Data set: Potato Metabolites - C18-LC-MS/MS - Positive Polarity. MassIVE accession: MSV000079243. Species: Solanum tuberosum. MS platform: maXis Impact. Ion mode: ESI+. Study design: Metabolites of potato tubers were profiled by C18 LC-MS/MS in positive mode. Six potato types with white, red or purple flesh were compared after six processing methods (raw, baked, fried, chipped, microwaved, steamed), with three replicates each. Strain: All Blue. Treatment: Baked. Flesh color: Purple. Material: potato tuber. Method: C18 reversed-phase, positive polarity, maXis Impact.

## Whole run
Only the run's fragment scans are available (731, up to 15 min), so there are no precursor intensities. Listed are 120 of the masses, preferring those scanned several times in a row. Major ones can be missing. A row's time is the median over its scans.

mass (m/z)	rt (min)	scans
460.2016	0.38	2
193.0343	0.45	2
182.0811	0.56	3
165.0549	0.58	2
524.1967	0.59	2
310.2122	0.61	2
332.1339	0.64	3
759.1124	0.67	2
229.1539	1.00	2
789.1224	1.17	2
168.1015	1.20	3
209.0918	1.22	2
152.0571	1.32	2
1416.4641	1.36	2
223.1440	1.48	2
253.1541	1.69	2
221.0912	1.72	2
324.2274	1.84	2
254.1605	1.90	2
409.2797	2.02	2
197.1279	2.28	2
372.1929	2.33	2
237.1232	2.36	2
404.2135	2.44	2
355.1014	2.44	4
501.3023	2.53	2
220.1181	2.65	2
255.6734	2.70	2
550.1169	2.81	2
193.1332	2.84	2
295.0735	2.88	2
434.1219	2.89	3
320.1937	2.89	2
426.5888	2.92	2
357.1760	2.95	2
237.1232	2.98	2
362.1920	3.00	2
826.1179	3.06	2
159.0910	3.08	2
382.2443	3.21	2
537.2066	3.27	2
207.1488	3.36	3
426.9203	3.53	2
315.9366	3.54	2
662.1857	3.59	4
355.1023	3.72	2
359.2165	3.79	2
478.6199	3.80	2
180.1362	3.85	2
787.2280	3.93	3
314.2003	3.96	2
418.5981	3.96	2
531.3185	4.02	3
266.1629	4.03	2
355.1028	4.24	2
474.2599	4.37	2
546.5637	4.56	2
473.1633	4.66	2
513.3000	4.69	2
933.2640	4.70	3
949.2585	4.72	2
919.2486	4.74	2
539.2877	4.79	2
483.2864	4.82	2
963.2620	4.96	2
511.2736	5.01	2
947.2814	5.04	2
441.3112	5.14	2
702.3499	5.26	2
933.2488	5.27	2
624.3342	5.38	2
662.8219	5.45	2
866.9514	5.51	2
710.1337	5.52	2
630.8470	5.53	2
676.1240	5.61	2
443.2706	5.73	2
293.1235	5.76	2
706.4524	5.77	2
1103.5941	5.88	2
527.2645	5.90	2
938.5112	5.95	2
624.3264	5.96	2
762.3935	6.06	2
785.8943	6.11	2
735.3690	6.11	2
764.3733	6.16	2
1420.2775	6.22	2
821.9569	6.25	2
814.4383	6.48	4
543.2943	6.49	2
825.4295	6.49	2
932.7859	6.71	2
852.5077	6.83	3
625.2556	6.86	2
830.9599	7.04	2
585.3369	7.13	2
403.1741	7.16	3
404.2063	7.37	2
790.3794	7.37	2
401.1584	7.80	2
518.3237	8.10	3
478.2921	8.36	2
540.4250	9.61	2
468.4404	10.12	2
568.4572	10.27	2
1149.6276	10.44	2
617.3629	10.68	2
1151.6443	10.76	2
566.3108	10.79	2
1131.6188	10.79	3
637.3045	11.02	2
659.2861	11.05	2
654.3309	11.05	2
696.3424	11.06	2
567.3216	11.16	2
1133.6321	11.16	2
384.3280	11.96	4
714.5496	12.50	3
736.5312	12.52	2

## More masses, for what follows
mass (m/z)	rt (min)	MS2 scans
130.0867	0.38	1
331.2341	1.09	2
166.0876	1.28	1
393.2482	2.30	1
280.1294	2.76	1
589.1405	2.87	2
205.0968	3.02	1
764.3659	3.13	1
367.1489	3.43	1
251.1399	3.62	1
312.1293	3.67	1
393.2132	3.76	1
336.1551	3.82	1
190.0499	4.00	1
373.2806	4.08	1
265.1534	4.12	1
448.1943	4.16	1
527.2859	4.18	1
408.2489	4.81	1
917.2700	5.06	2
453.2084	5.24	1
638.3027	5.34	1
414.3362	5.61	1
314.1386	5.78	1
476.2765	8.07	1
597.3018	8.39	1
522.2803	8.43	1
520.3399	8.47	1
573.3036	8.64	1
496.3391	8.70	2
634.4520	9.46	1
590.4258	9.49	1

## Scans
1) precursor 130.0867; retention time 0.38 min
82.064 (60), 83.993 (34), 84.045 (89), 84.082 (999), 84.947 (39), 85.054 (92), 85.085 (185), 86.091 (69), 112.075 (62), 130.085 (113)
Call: [M+H]+ of C6H11NO2; best candidate, uncertain: Pipecolic acid, O=C(O)C1CCCCN1. Confidence 0.66. Class: Carboxylic acids and derivatives.
Candidates for C6H11NO2 [M+H]+, with the chance of each:
- 66% Pipecolic acid, O=C(O)C1CCCCN1
- 34% none of these
Assigned peaks:
- 82.064 C5H8N+ (loss of CH4O2)
- 84.045 C4H6NO+ (loss of C2H6O)
- 84.082 C5H10N+ (loss of CH2O2)
- 112.075 C6H10NO+ (loss of H2O)
- 130.085 C6H12NO2+ precursor

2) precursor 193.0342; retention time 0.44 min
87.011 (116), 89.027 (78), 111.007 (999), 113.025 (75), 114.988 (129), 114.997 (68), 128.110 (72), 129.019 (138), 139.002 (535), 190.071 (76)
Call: [M+H]+ of C6H8O7, probably Citric acid, O=C(O)CC(O)(CC(=O)O)C(=O)O. This scan alone may not settle the call. Confidence 0.79.
Candidates for C6H8O7 [M+H]+, with the chance of each:
- 79% Citric acid, O=C(O)CC(O)(CC(=O)O)C(=O)O
- 21% none of these
Assigned peaks:
- 111.007 C5H3O3+
- 113.025 C5H5O3+ (loss of CH4O4)
- 129.019 C5H5O4+ (loss of CH2O2 + H2O)

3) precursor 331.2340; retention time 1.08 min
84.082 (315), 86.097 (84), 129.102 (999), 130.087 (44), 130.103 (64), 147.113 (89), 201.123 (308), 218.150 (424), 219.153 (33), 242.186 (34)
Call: [M+H]+ of C15H30N4O4; a weak lead is Lys-Leu-Ala, CC(C)CC(NC(=O)C(N)CCCCN)C(=O)NC(C)C(=O)O or something close to it. Confidence 0.51.
Assigned peaks:
- 84.082 C5H10N+
- 86.097 C5H12N+
- 130.087 C6H12NO2+
- 147.113 C6H15N2O2+
- 201.123 C9H17N2O3+
- 218.150 C9H20N3O3+

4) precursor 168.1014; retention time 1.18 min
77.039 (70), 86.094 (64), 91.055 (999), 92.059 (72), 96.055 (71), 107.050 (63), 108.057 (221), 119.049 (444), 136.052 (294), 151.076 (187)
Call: Formula C9H13NO2, ion [M+H]+. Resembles 3-methoxytyramine (COc1cc(CCN)ccc1O) but not peak for peak; possibly an isomer. Compound class: Benzenoids / Phenols.
Assigned peaks:
- 77.039 C6H5+ (loss of C3H9NO2)
- 91.055 C7H7+ (loss of C2H7NO2)
- 107.050 C7H7O+ (loss of C2H7NO)
- 119.049 C8H7O+
- 151.076 C9H11O2+ (loss of NH3)

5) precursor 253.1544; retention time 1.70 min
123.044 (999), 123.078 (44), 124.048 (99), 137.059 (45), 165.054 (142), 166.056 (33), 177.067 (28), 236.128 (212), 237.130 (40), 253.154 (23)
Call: [M+H]+ of C13H20N2O3, probably N-(4-aminobutyl)-3-(3,4-dihydroxyphenyl)propanimidic acid, NCCCCNC(=O)CCc1ccc(O)c(O)c1. Confidence 0.72. Class: Phenols.
Candidates for C13H20N2O3 [M+H]+, with the chance of each:
- 72% N-(4-aminobutyl)-3-(3,4-dihydroxyphenyl)propanimidic acid, NCCCCNC(=O)CCc1ccc(O)c(O)c1
- 28% none of these
Assigned peaks:
- 123.044 C7H7O2+ (*Cc1ccc(O)c(O)c1)
- 137.059 C8H9O2+ (*CCc1ccc(O)c(O)c1)
- 165.054 C9H9O3+ (*C(=O)CCc1ccc(O)c(O)c1)
- 236.128 C13H18NO3+ (loss of NH3)
- 253.154 C13H21N2O3+ precursor

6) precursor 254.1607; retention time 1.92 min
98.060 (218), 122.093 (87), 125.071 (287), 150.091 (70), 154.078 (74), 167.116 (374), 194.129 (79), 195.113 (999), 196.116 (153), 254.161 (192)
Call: [M+H]+ of C11H19N5O2; a weak lead is Verpacamide A, NC(N)=NCCCC1NC(=O)C2CCCN2C1=O or something close to it. Confidence 0.64.
Assigned peaks:
- 98.060 C5H8NO+
- 122.093 C3H12N3O2+
- 125.071 C6H9N2O+
- 150.091 C9H12NO+
- 194.129 C10H16N3O+ (loss of CH4N2O)
- 195.113 C10H15N2O2+ (loss of CH5N3)
- 254.161 C11H20N5O2+ precursor

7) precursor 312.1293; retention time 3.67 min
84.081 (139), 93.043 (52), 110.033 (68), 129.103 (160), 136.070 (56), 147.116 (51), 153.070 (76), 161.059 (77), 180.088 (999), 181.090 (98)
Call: [M+H]+ of C12H17N5O5; best candidate, uncertain: N2,N2-Dimethylguanosine, CN(C)c1nc2c(ncn2C2OC(CO)C(O)C2O)c(=O)[nH]1. Confidence 0.56.
Candidates for C12H17N5O5 [M+H]+, with the chance of each:
- 56% N2,N2-Dimethylguanosine, CN(C)c1nc2c(ncn2C2OC(CO)C(O)C2O)c(=O)[nH]1
- 44% none of these
Assigned peaks:
- 84.081 C5H10N+
- 136.070 C3H10N3O3+
- 180.088 C7H10N5O+

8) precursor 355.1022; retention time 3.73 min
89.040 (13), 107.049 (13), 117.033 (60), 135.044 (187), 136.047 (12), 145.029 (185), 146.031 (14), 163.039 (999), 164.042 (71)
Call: Chlorogenic Acid, C16H18O9, [M+H]+, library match (level 2). SMILES C1(OC(=O)C=Cc2ccc(O)c(O)c2)CC(O)(C(=O)O)CC(O)C1O Alternative with the same formula: Cryptochlorogenic acid (O=C(C=Cc1ccc(O)c(O)c1)OC1C(O)CC(O)(C(=O)O)CC1O).
Assigned peaks:
- 89.040 C7H5+
- 107.049 C7H7O+
- 117.033 C8H5O+
- 135.044 C8H7O2+
- 145.029 C9H5O2+
- 163.039 C9H7O3+

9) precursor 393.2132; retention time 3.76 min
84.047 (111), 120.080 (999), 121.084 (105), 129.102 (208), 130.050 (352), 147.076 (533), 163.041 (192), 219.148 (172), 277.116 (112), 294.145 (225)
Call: [M+H]+ of C19H28N4O5; a weak lead is Val-Phe-Gln, CC(C)C(N)C(=O)NC(Cc1ccccc1)C(=O)NC(CCC(N)=O)C(=O)O or something close to it. Confidence 0.64. Class: Polypeptides.
Assigned peaks:
- 130.050 C5H8NO3+
- 147.076 C5H11N2O3+
- 219.148 C13H19N2O+
- 277.116 C14H17N2O4+
- 294.145 C14H20N3O4+ (loss of C5H9NO)

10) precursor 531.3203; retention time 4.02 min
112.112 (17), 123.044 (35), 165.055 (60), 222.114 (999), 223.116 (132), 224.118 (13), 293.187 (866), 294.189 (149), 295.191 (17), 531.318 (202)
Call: [M+H]+ of C28H42N4O6, probably Kukoamine A, O=C(CCc1ccc(O)c(O)c1)NCCCNCCCCNCCCNC(=O)CCc1ccc(O)c(O)c1. Confidence 0.80. Class: Phenols.
Candidates for C28H42N4O6 [M+H]+, with the chance of each:
- 80% Kukoamine A, O=C(CCc1ccc(O)c(O)c1)NCCCNCCCCNCCCNC(=O)CCc1ccc(O)c(O)c1
- 14% Kukoamine B, NCCCN(CCCCNCCCNC(=O)CCc1ccc(O)c(O)c1)C(=O)CCc1ccc(O)c(O)c1
- 6% none of these
Assigned peaks:
- 165.055 C9H9O3+ (*C(=O)CCc1ccc(O)c(O)c1)
- 222.114 C12H16NO3+ (*CCCNC(=O)CCc1ccc(O)c(O)c1)
- 531.318 C28H43N4O6+ precursor

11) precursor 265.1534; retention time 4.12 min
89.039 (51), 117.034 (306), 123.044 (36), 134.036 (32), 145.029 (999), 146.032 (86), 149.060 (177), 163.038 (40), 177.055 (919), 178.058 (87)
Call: [M+H]+ of Feruloylputrescine (C14H20N2O3); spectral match. COc1cc(C=CC(=O)NCCCCN)ccc1O. Belongs to Phenylpropanoids and polyketides > Cinnamic acids and derivatives.
Assigned peaks:
- 89.039 C7H5+
- 117.034 C8H5O+
- 145.029 C9H5O2+
- 149.060 C9H9O2+ (*C=Cc1ccc(O)c(OC)c1)
- 163.038 C9H7O3+ caffeoyl acylium
- 177.055 C10H9O3+ feruloyl acylium

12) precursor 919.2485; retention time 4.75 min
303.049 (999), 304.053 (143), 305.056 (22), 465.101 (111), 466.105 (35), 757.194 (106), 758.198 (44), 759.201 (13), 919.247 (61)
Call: [M]+ of C42H47O23; a weak lead is Delphinidin-3-coumaroyl rutinoside-5-glucoside, CC1OC(OCC2OC(Oc3cc4c(OC5OC(CO)C(O)C(O)C5O)cc(O)cc4[o+]c3-c3cc(O)c(O)c(O)c3)C(O)C(O)C2O)C(O)C(O)C1OC(=O)C=Cc1ccc(O)cc1 or something close to it. Confidence 0.54. Class: Flavonoids.
Assigned peaks:
- 303.049 C15H11O7+
- 465.101 C21H21O12+
- 757.194 C36H37O18+
- 919.247 C42H47O23+ precursor

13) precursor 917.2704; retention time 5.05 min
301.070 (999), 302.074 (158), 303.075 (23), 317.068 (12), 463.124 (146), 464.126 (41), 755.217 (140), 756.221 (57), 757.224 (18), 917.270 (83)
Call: [M]+ of C43H49O22; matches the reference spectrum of COc1cc(-c2[o+]c3cccc(OC4OC(CO)C(O)C(O)C4O)c3cc2OC2OC(COC3OC(C)C(OC(=O)C=Cc4ccc(O)cc4)C(O)C3O)C(O)C(O)C2O)cc(O)c1O. Regioisomers cannot be ruled out by MS2.
Assigned peaks:
- 301.070 C16H13O6+
- 317.068 C16H13O7+
- 463.124 C22H23O11+
- 755.217 C37H39O17+
- 917.270 C43H49O22+ precursor

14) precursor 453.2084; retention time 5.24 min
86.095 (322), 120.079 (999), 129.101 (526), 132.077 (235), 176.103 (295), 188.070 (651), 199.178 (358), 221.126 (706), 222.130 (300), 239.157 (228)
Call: [M+H]+ of C24H28N4O5; a weak lead is CC(O)C(N)C(=O)NC(Cc1ccccc1)C(=O)NC(Cc1c[nH]c2ccccc12)C(=O)O or something close to it. This scan alone may not settle the call. Confidence 0.59.
Assigned peaks:
- 86.095 C5H12N+
- 132.077 C4H10N3O2+
- 176.103 C6H14N3O3+
- 188.070 C11H10NO2+

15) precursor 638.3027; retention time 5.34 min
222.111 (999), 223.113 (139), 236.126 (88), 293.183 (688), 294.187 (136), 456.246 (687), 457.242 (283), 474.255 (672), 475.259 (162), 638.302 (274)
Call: [M+H]+ of C34H43N3O9; best candidate, uncertain: O=C(CCc1ccc(O)c(O)c1)NCCCCN(CCCNC(=O)CCc1ccc(O)c(O)c1)C(=O)CCc1ccc(O)c(O)c1. Confidence 0.52. Class: Phenols.
Candidates for C34H43N3O9 [M+H]+, with the chance of each:
- 52% O=C(CCc1ccc(O)c(O)c1)NCCCCN(CCCNC(=O)CCc1ccc(O)c(O)c1)C(=O)CCc1ccc(O)c(O)c1
- 3% O=C(CCc1ccc(O)c(O)c1)NCCCNCCCCN(C(=O)CCc1ccc(O)c(O)c1)C(=O)CCc1ccc(O)c(O)c1 (in silico)
- 45% none of these
Assigned peaks:
- 222.111 C12H16NO3+
- 457.242 C23H37O9+
- 638.302 C34H44N3O9+ precursor

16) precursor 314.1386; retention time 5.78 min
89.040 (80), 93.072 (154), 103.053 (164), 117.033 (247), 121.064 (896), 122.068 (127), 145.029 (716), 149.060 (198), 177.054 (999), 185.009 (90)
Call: [M+H]+ of C18H19NO4. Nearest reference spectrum feruloyltyramine, COc1cc(C=CC(O)=NCCc2ccc(O)cc2)ccc1O; the fit is partial, so an isomer is as likely.
Assigned peaks:
- 103.053 C8H7+
- 117.033 C8H5O+
- 121.064 C8H9O+
- 145.029 C9H5O2+
- 149.060 C9H9O2+
- 177.054 C10H9O3+

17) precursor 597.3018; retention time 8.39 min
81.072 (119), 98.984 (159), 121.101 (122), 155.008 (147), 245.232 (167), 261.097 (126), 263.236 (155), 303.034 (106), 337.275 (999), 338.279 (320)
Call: A weak lead: LPI 18:2, C27H49O12P, [M+H]+. Confidence 0.58.
Assigned peaks:
- 98.984 H4O4P+
- 121.101 C9H13+
- 261.097 C11H17O7+
- 263.236 C18H31O+
- 337.275 C21H37O3+

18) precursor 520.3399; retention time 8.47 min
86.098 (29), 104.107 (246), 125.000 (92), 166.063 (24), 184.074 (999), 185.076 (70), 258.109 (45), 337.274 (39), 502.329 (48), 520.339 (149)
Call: Lipid: LPC 18:2 (C26H50NO7P, [M+H]+).
Assigned peaks:
- 104.107 C5H14NO+
- 125.000 C2H6O4P+
- 258.109 C8H21NO6P+
- 502.329 C26H49NO6P+ (loss of H2O)
- 520.339 C26H51NO7P+ precursor

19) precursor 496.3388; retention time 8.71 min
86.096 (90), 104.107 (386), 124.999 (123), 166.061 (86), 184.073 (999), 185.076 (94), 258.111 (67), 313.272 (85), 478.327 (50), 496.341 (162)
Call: [M+H]+ of LPC 16:0, C24H50NO7P (rule-based lipid annotation).
Assigned peaks:
- 86.096 C5H12N+
- 104.107 C5H14NO+
- 124.999 C2H6O4P+
- 184.073 C5H15NO4P+
- 313.272 C19H37O3+
- 478.327 C24H49NO6P+ (loss of H2O)
- 496.341 C24H51NO7P+ precursor

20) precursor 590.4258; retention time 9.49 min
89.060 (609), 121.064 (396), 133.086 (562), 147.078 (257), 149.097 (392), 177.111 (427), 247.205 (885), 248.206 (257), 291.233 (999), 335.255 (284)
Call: [M+NH4]+ of C31H56O9; a weak lead is CCCCCCCCCc1ccc(OCCOCCOCCOCCOCCOCCOCCOCCO)cc1 or something close to it. Confidence 0.51. Class: Phenol ethers.
Candidates for C31H56O9 [M+NH4]+, with the chance of each:
- 29% CCCCCCCCCc1ccc(OCCOCCOCCOCCOCCOCCOCCOCCO)cc1
- 20% CCCCCCC(C)(C)c1ccc(OCCOCCOCCOCCOCCOCCOCCOCCO)cc1
- 51% none of these
Assigned peaks:
- 121.064 C8H9O+
- 149.097 C10H13O+
- 247.205 C17H27O+
- 291.233 C19H31O2+

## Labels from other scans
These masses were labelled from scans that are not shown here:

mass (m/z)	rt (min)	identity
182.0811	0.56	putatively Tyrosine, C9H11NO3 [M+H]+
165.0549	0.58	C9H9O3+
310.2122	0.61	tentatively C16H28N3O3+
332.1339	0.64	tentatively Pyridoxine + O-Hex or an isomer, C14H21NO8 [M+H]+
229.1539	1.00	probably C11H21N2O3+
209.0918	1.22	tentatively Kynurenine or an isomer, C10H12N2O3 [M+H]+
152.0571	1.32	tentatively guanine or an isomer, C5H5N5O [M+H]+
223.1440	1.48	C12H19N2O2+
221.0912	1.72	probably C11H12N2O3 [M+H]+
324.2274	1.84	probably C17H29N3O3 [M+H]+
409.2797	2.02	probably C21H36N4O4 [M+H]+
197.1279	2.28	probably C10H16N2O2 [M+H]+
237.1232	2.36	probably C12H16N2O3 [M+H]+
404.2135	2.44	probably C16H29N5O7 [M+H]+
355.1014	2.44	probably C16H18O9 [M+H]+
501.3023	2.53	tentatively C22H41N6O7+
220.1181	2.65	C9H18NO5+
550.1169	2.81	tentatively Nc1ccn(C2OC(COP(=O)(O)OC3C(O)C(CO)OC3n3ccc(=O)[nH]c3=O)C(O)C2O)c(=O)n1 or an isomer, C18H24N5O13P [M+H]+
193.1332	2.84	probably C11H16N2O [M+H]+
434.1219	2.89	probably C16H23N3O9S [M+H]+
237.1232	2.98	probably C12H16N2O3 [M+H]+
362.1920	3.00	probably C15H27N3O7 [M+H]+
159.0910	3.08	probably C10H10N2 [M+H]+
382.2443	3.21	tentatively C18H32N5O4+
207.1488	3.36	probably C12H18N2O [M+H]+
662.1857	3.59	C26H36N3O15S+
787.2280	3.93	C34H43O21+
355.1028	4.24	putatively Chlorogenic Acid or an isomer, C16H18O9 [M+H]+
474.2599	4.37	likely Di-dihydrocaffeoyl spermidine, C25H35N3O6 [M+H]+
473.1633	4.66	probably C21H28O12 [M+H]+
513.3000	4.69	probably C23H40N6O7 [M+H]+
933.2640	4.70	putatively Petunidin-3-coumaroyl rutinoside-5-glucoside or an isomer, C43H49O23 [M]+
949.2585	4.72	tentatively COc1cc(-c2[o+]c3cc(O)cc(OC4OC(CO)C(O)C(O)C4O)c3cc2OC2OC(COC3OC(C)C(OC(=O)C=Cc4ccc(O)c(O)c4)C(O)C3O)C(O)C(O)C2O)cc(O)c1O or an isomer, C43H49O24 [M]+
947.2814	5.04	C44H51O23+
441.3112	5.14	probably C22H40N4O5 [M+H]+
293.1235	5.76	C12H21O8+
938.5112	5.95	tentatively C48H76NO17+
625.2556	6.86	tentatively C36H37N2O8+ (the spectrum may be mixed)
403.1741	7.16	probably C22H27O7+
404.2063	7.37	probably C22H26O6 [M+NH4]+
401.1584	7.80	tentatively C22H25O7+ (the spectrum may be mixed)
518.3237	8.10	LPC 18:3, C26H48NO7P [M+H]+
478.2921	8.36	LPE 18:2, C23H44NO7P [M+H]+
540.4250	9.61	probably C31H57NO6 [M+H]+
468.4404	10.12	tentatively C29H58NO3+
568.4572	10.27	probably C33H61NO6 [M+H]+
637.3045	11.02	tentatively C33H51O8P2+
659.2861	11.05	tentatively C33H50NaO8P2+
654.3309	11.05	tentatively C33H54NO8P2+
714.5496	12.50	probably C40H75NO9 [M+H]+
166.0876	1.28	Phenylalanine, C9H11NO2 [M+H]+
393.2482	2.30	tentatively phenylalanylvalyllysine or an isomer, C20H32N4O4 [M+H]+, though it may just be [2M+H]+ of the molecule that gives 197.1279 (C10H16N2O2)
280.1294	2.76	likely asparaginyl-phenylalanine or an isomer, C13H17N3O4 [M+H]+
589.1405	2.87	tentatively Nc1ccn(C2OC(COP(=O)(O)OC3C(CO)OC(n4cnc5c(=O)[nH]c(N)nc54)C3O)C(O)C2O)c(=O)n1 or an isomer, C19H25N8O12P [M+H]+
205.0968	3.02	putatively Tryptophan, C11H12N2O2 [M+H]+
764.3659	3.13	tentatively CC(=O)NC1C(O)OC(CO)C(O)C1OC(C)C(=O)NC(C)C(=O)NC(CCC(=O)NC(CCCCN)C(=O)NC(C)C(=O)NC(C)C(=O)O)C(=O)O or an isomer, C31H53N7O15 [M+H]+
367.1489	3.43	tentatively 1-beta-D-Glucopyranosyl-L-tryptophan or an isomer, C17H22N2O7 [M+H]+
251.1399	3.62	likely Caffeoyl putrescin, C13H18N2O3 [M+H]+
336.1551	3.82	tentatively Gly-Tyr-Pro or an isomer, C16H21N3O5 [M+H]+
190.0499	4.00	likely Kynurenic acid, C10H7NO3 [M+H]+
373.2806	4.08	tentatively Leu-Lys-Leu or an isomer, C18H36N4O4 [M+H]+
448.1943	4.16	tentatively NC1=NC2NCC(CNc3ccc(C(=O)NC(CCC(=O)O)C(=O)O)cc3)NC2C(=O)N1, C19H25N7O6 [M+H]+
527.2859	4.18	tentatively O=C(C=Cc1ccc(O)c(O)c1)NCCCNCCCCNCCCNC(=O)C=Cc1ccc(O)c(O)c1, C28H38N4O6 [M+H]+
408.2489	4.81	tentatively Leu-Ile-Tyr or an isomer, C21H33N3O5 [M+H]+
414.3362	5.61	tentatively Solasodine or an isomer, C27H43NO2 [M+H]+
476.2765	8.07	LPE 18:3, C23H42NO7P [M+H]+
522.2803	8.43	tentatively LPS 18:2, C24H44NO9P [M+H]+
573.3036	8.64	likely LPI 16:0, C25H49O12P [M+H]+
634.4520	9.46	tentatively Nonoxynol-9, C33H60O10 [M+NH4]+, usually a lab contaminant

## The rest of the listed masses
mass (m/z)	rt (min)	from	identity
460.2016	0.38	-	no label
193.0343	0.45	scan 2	likely Citric acid, C6H8O7 [M+H]+
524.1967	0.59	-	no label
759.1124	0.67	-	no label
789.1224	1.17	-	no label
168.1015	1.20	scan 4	tentatively 3-methoxytyramine or an isomer, C9H13NO2 [M+H]+
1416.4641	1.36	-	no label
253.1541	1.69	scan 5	likely N-(4-aminobutyl)-3-(3,4-dihydroxyphenyl)propanimidic acid, C13H20N2O3 [M+H]+
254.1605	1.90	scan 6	tentatively Verpacamide A or an isomer, C11H19N5O2 [M+H]+
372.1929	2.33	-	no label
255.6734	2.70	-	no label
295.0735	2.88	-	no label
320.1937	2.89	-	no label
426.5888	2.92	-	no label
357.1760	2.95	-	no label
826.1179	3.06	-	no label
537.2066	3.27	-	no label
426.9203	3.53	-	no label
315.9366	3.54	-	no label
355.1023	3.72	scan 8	putatively Chlorogenic Acid or an isomer, C16H18O9 [M+H]+
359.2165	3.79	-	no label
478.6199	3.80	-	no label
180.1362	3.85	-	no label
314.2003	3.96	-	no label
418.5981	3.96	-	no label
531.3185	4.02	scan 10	likely Kukoamine A, C28H42N4O6 [M+H]+
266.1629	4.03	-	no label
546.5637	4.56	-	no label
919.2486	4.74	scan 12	tentatively Delphinidin-3-coumaroyl rutinoside-5-glucoside or an isomer, C42H47O23 [M]+
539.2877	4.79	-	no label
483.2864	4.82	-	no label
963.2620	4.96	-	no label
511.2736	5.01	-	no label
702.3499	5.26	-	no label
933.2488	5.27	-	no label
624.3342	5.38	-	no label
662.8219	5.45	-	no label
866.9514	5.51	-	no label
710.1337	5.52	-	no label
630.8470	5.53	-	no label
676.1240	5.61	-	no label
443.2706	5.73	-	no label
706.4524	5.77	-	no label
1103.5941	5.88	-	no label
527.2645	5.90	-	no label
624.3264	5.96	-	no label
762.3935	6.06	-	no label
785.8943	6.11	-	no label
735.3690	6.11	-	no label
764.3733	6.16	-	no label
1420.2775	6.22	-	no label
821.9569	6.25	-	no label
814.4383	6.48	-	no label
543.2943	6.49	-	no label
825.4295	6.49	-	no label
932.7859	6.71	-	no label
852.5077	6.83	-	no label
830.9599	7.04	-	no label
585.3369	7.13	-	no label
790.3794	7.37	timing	probably [2M+NH4]+ of the molecule that gives 404.2063 (C22H26O6)
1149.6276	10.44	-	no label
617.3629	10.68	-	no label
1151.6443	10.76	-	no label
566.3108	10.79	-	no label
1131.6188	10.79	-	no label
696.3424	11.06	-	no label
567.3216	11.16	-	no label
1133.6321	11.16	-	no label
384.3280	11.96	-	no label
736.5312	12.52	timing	probably [M+Na]+ of the molecule that gives 714.5496 (C40H75NO9)
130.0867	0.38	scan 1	tentatively Pipecolic acid, C6H11NO2 [M+H]+
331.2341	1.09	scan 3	tentatively Lys-Leu-Ala or an isomer, C15H30N4O4 [M+H]+
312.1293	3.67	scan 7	tentatively N2,N2-Dimethylguanosine, C12H17N5O5 [M+H]+
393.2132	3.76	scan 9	tentatively Val-Phe-Gln or an isomer, C19H28N4O5 [M+H]+
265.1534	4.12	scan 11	putatively Feruloylputrescine, C14H20N2O3 [M+H]+
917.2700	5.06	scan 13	putatively COc1cc(-c2[o+]c3cccc(OC4OC(CO)C(O)C(O)C4O)c3cc2OC2OC(COC3OC(C)C(OC(=O)C=Cc4ccc(O)cc4)C(O)C3O)C(O)C(O)C2O)cc(O)c1O or an isomer, C43H49O22 [M]+
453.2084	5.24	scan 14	tentatively CC(O)C(N)C(=O)NC(Cc1ccccc1)C(=O)NC(Cc1c[nH]c2ccccc12)C(=O)O or an isomer, C24H28N4O5 [M+H]+
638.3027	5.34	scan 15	tentatively O=C(CCc1ccc(O)c(O)c1)NCCCCN(CCCNC(=O)CCc1ccc(O)c(O)c1)C(=O)CCc1ccc(O)c(O)c1, C34H43N3O9 [M+H]+
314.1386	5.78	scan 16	tentatively feruloyltyramine or an isomer, C18H19NO4 [M+H]+
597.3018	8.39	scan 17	tentatively LPI 18:2, C27H49O12P [M+H]+
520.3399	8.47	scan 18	LPC 18:2, C26H50NO7P [M+H]+
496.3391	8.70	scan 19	LPC 16:0, C24H50NO7P [M+H]+
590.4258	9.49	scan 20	tentatively CCCCCCCCCc1ccc(OCCOCCOCCOCCOCCOCCOCCOCCO)cc1 or an isomer, C31H56O9 [M+NH4]+, usually a lab contaminant

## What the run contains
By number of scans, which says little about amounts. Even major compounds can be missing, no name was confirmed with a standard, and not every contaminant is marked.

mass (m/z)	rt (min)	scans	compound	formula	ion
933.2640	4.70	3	putatively Petunidin-3-coumaroyl rutinoside-5-glucoside or an isomer	C43H49O23	[M]+
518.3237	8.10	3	LPC 18:3	C26H48NO7P	[M+H]+
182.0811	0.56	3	putatively Tyrosine	C9H11NO3	[M+H]+
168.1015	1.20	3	tentatively 3-methoxytyramine or an isomer	C9H13NO2	[M+H]+
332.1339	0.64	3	tentatively Pyridoxine + O-Hex or an isomer	C14H21NO8	[M+H]+
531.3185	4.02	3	likely Kukoamine A	C28H42N4O6	[M+H]+
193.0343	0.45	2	likely Citric acid	C6H8O7	[M+H]+
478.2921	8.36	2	LPE 18:2	C23H44NO7P	[M+H]+
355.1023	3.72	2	putatively Chlorogenic Acid or an isomer	C16H18O9	[M+H]+
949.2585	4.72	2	tentatively COc1cc(-c2[o+]c3cc(O)cc(OC4OC(CO)C(O)C(O)C4O)c3cc2OC2OC(COC3OC(C)C(OC(=O)C=Cc4ccc(O)c(O)c4)C(O)C3O)C(O)C(O)C2O)cc(O)c1O or an isomer	C43H49O24	[M]+
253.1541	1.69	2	likely N-(4-aminobutyl)-3-(3,4-dihydroxyphenyl)propanimidic acid	C13H20N2O3	[M+H]+
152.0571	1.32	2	tentatively guanine or an isomer	C5H5N5O	[M+H]+
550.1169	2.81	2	tentatively Nc1ccn(C2OC(COP(=O)(O)OC3C(O)C(CO)OC3n3ccc(=O)[nH]c3=O)C(O)C2O)c(=O)n1 or an isomer	C18H24N5O13P	[M+H]+
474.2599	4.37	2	likely Di-dihydrocaffeoyl spermidine	C25H35N3O6	[M+H]+
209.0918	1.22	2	tentatively Kynurenine or an isomer	C10H12N2O3	[M+H]+
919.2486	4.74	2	tentatively Delphinidin-3-coumaroyl rutinoside-5-glucoside or an isomer	C42H47O23	[M]+
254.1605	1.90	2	tentatively Verpacamide A or an isomer	C11H19N5O2	[M+H]+
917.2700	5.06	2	putatively COc1cc(-c2[o+]c3cccc(OC4OC(CO)C(O)C(O)C4O)c3cc2OC2OC(COC3OC(C)C(OC(=O)C=Cc4ccc(O)cc4)C(O)C3O)C(O)C(O)C2O)cc(O)c1O or an isomer	C43H49O22	[M]+
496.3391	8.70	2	LPC 16:0	C24H50NO7P	[M+H]+
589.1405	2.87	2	tentatively Nc1ccn(C2OC(COP(=O)(O)OC3C(CO)OC(n4cnc5c(=O)[nH]c(N)nc54)C3O)C(O)C2O)c(=O)n1 or an isomer	C19H25N8O12P	[M+H]+
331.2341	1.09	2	tentatively Lys-Leu-Ala or an isomer	C15H30N4O4	[M+H]+
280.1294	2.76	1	likely asparaginyl-phenylalanine or an isomer	C13H17N3O4	[M+H]+
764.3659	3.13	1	tentatively CC(=O)NC1C(O)OC(CO)C(O)C1OC(C)C(=O)NC(C)C(=O)NC(CCC(=O)NC(CCCCN)C(=O)NC(C)C(=O)NC(C)C(=O)O)C(=O)O or an isomer	C31H53N7O15	[M+H]+
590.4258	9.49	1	tentatively CCCCCCCCCc1ccc(OCCOCCOCCOCCOCCOCCOCCOCCO)cc1 or an isomer, usually a lab contaminant	C31H56O9	[M+NH4]+
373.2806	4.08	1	tentatively Leu-Lys-Leu or an isomer	C18H36N4O4	[M+H]+
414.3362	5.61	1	tentatively Solasodine or an isomer	C27H43NO2	[M+H]+
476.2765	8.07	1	LPE 18:3	C23H42NO7P	[M+H]+
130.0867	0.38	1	tentatively Pipecolic acid	C6H11NO2	[M+H]+
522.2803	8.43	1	tentatively LPS 18:2	C24H44NO9P	[M+H]+
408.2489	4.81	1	tentatively Leu-Ile-Tyr or an isomer	C21H33N3O5	[M+H]+
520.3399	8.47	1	LPC 18:2	C26H50NO7P	[M+H]+
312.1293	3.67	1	tentatively N2,N2-Dimethylguanosine	C12H17N5O5	[M+H]+
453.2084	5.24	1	tentatively CC(O)C(N)C(=O)NC(Cc1ccccc1)C(=O)NC(Cc1c[nH]c2ccccc12)C(=O)O or an isomer	C24H28N4O5	[M+H]+
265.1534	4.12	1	putatively Feruloylputrescine	C14H20N2O3	[M+H]+
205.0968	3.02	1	putatively Tryptophan	C11H12N2O2	[M+H]+
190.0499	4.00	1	likely Kynurenic acid	C10H7NO3	[M+H]+
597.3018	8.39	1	tentatively LPI 18:2	C27H49O12P	[M+H]+
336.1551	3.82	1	tentatively Gly-Tyr-Pro or an isomer	C16H21N3O5	[M+H]+
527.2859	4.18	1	tentatively O=C(C=Cc1ccc(O)c(O)c1)NCCCNCCCCNCCCNC(=O)C=Cc1ccc(O)c(O)c1	C28H38N4O6	[M+H]+
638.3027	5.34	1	tentatively O=C(CCc1ccc(O)c(O)c1)NCCCCN(CCCNC(=O)CCc1ccc(O)c(O)c1)C(=O)CCc1ccc(O)c(O)c1	C34H43N3O9	[M+H]+
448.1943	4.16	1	tentatively NC1=NC2NCC(CNc3ccc(C(=O)NC(CCC(=O)O)C(=O)O)cc3)NC2C(=O)N1	C19H25N7O6	[M+H]+
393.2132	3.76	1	tentatively Val-Phe-Gln or an isomer	C19H28N4O5	[M+H]+
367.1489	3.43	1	tentatively 1-beta-D-Glucopyranosyl-L-tryptophan or an isomer	C17H22N2O7	[M+H]+
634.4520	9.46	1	tentatively Nonoxynol-9, usually a lab contaminant	C33H60O10	[M+NH4]+
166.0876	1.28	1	Phenylalanine	C9H11NO2	[M+H]+
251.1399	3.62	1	likely Caffeoyl putrescin	C13H18N2O3	[M+H]+
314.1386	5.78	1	tentatively feruloyltyramine or an isomer	C18H19NO4	[M+H]+
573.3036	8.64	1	likely LPI 16:0	C25H49O12P	[M+H]+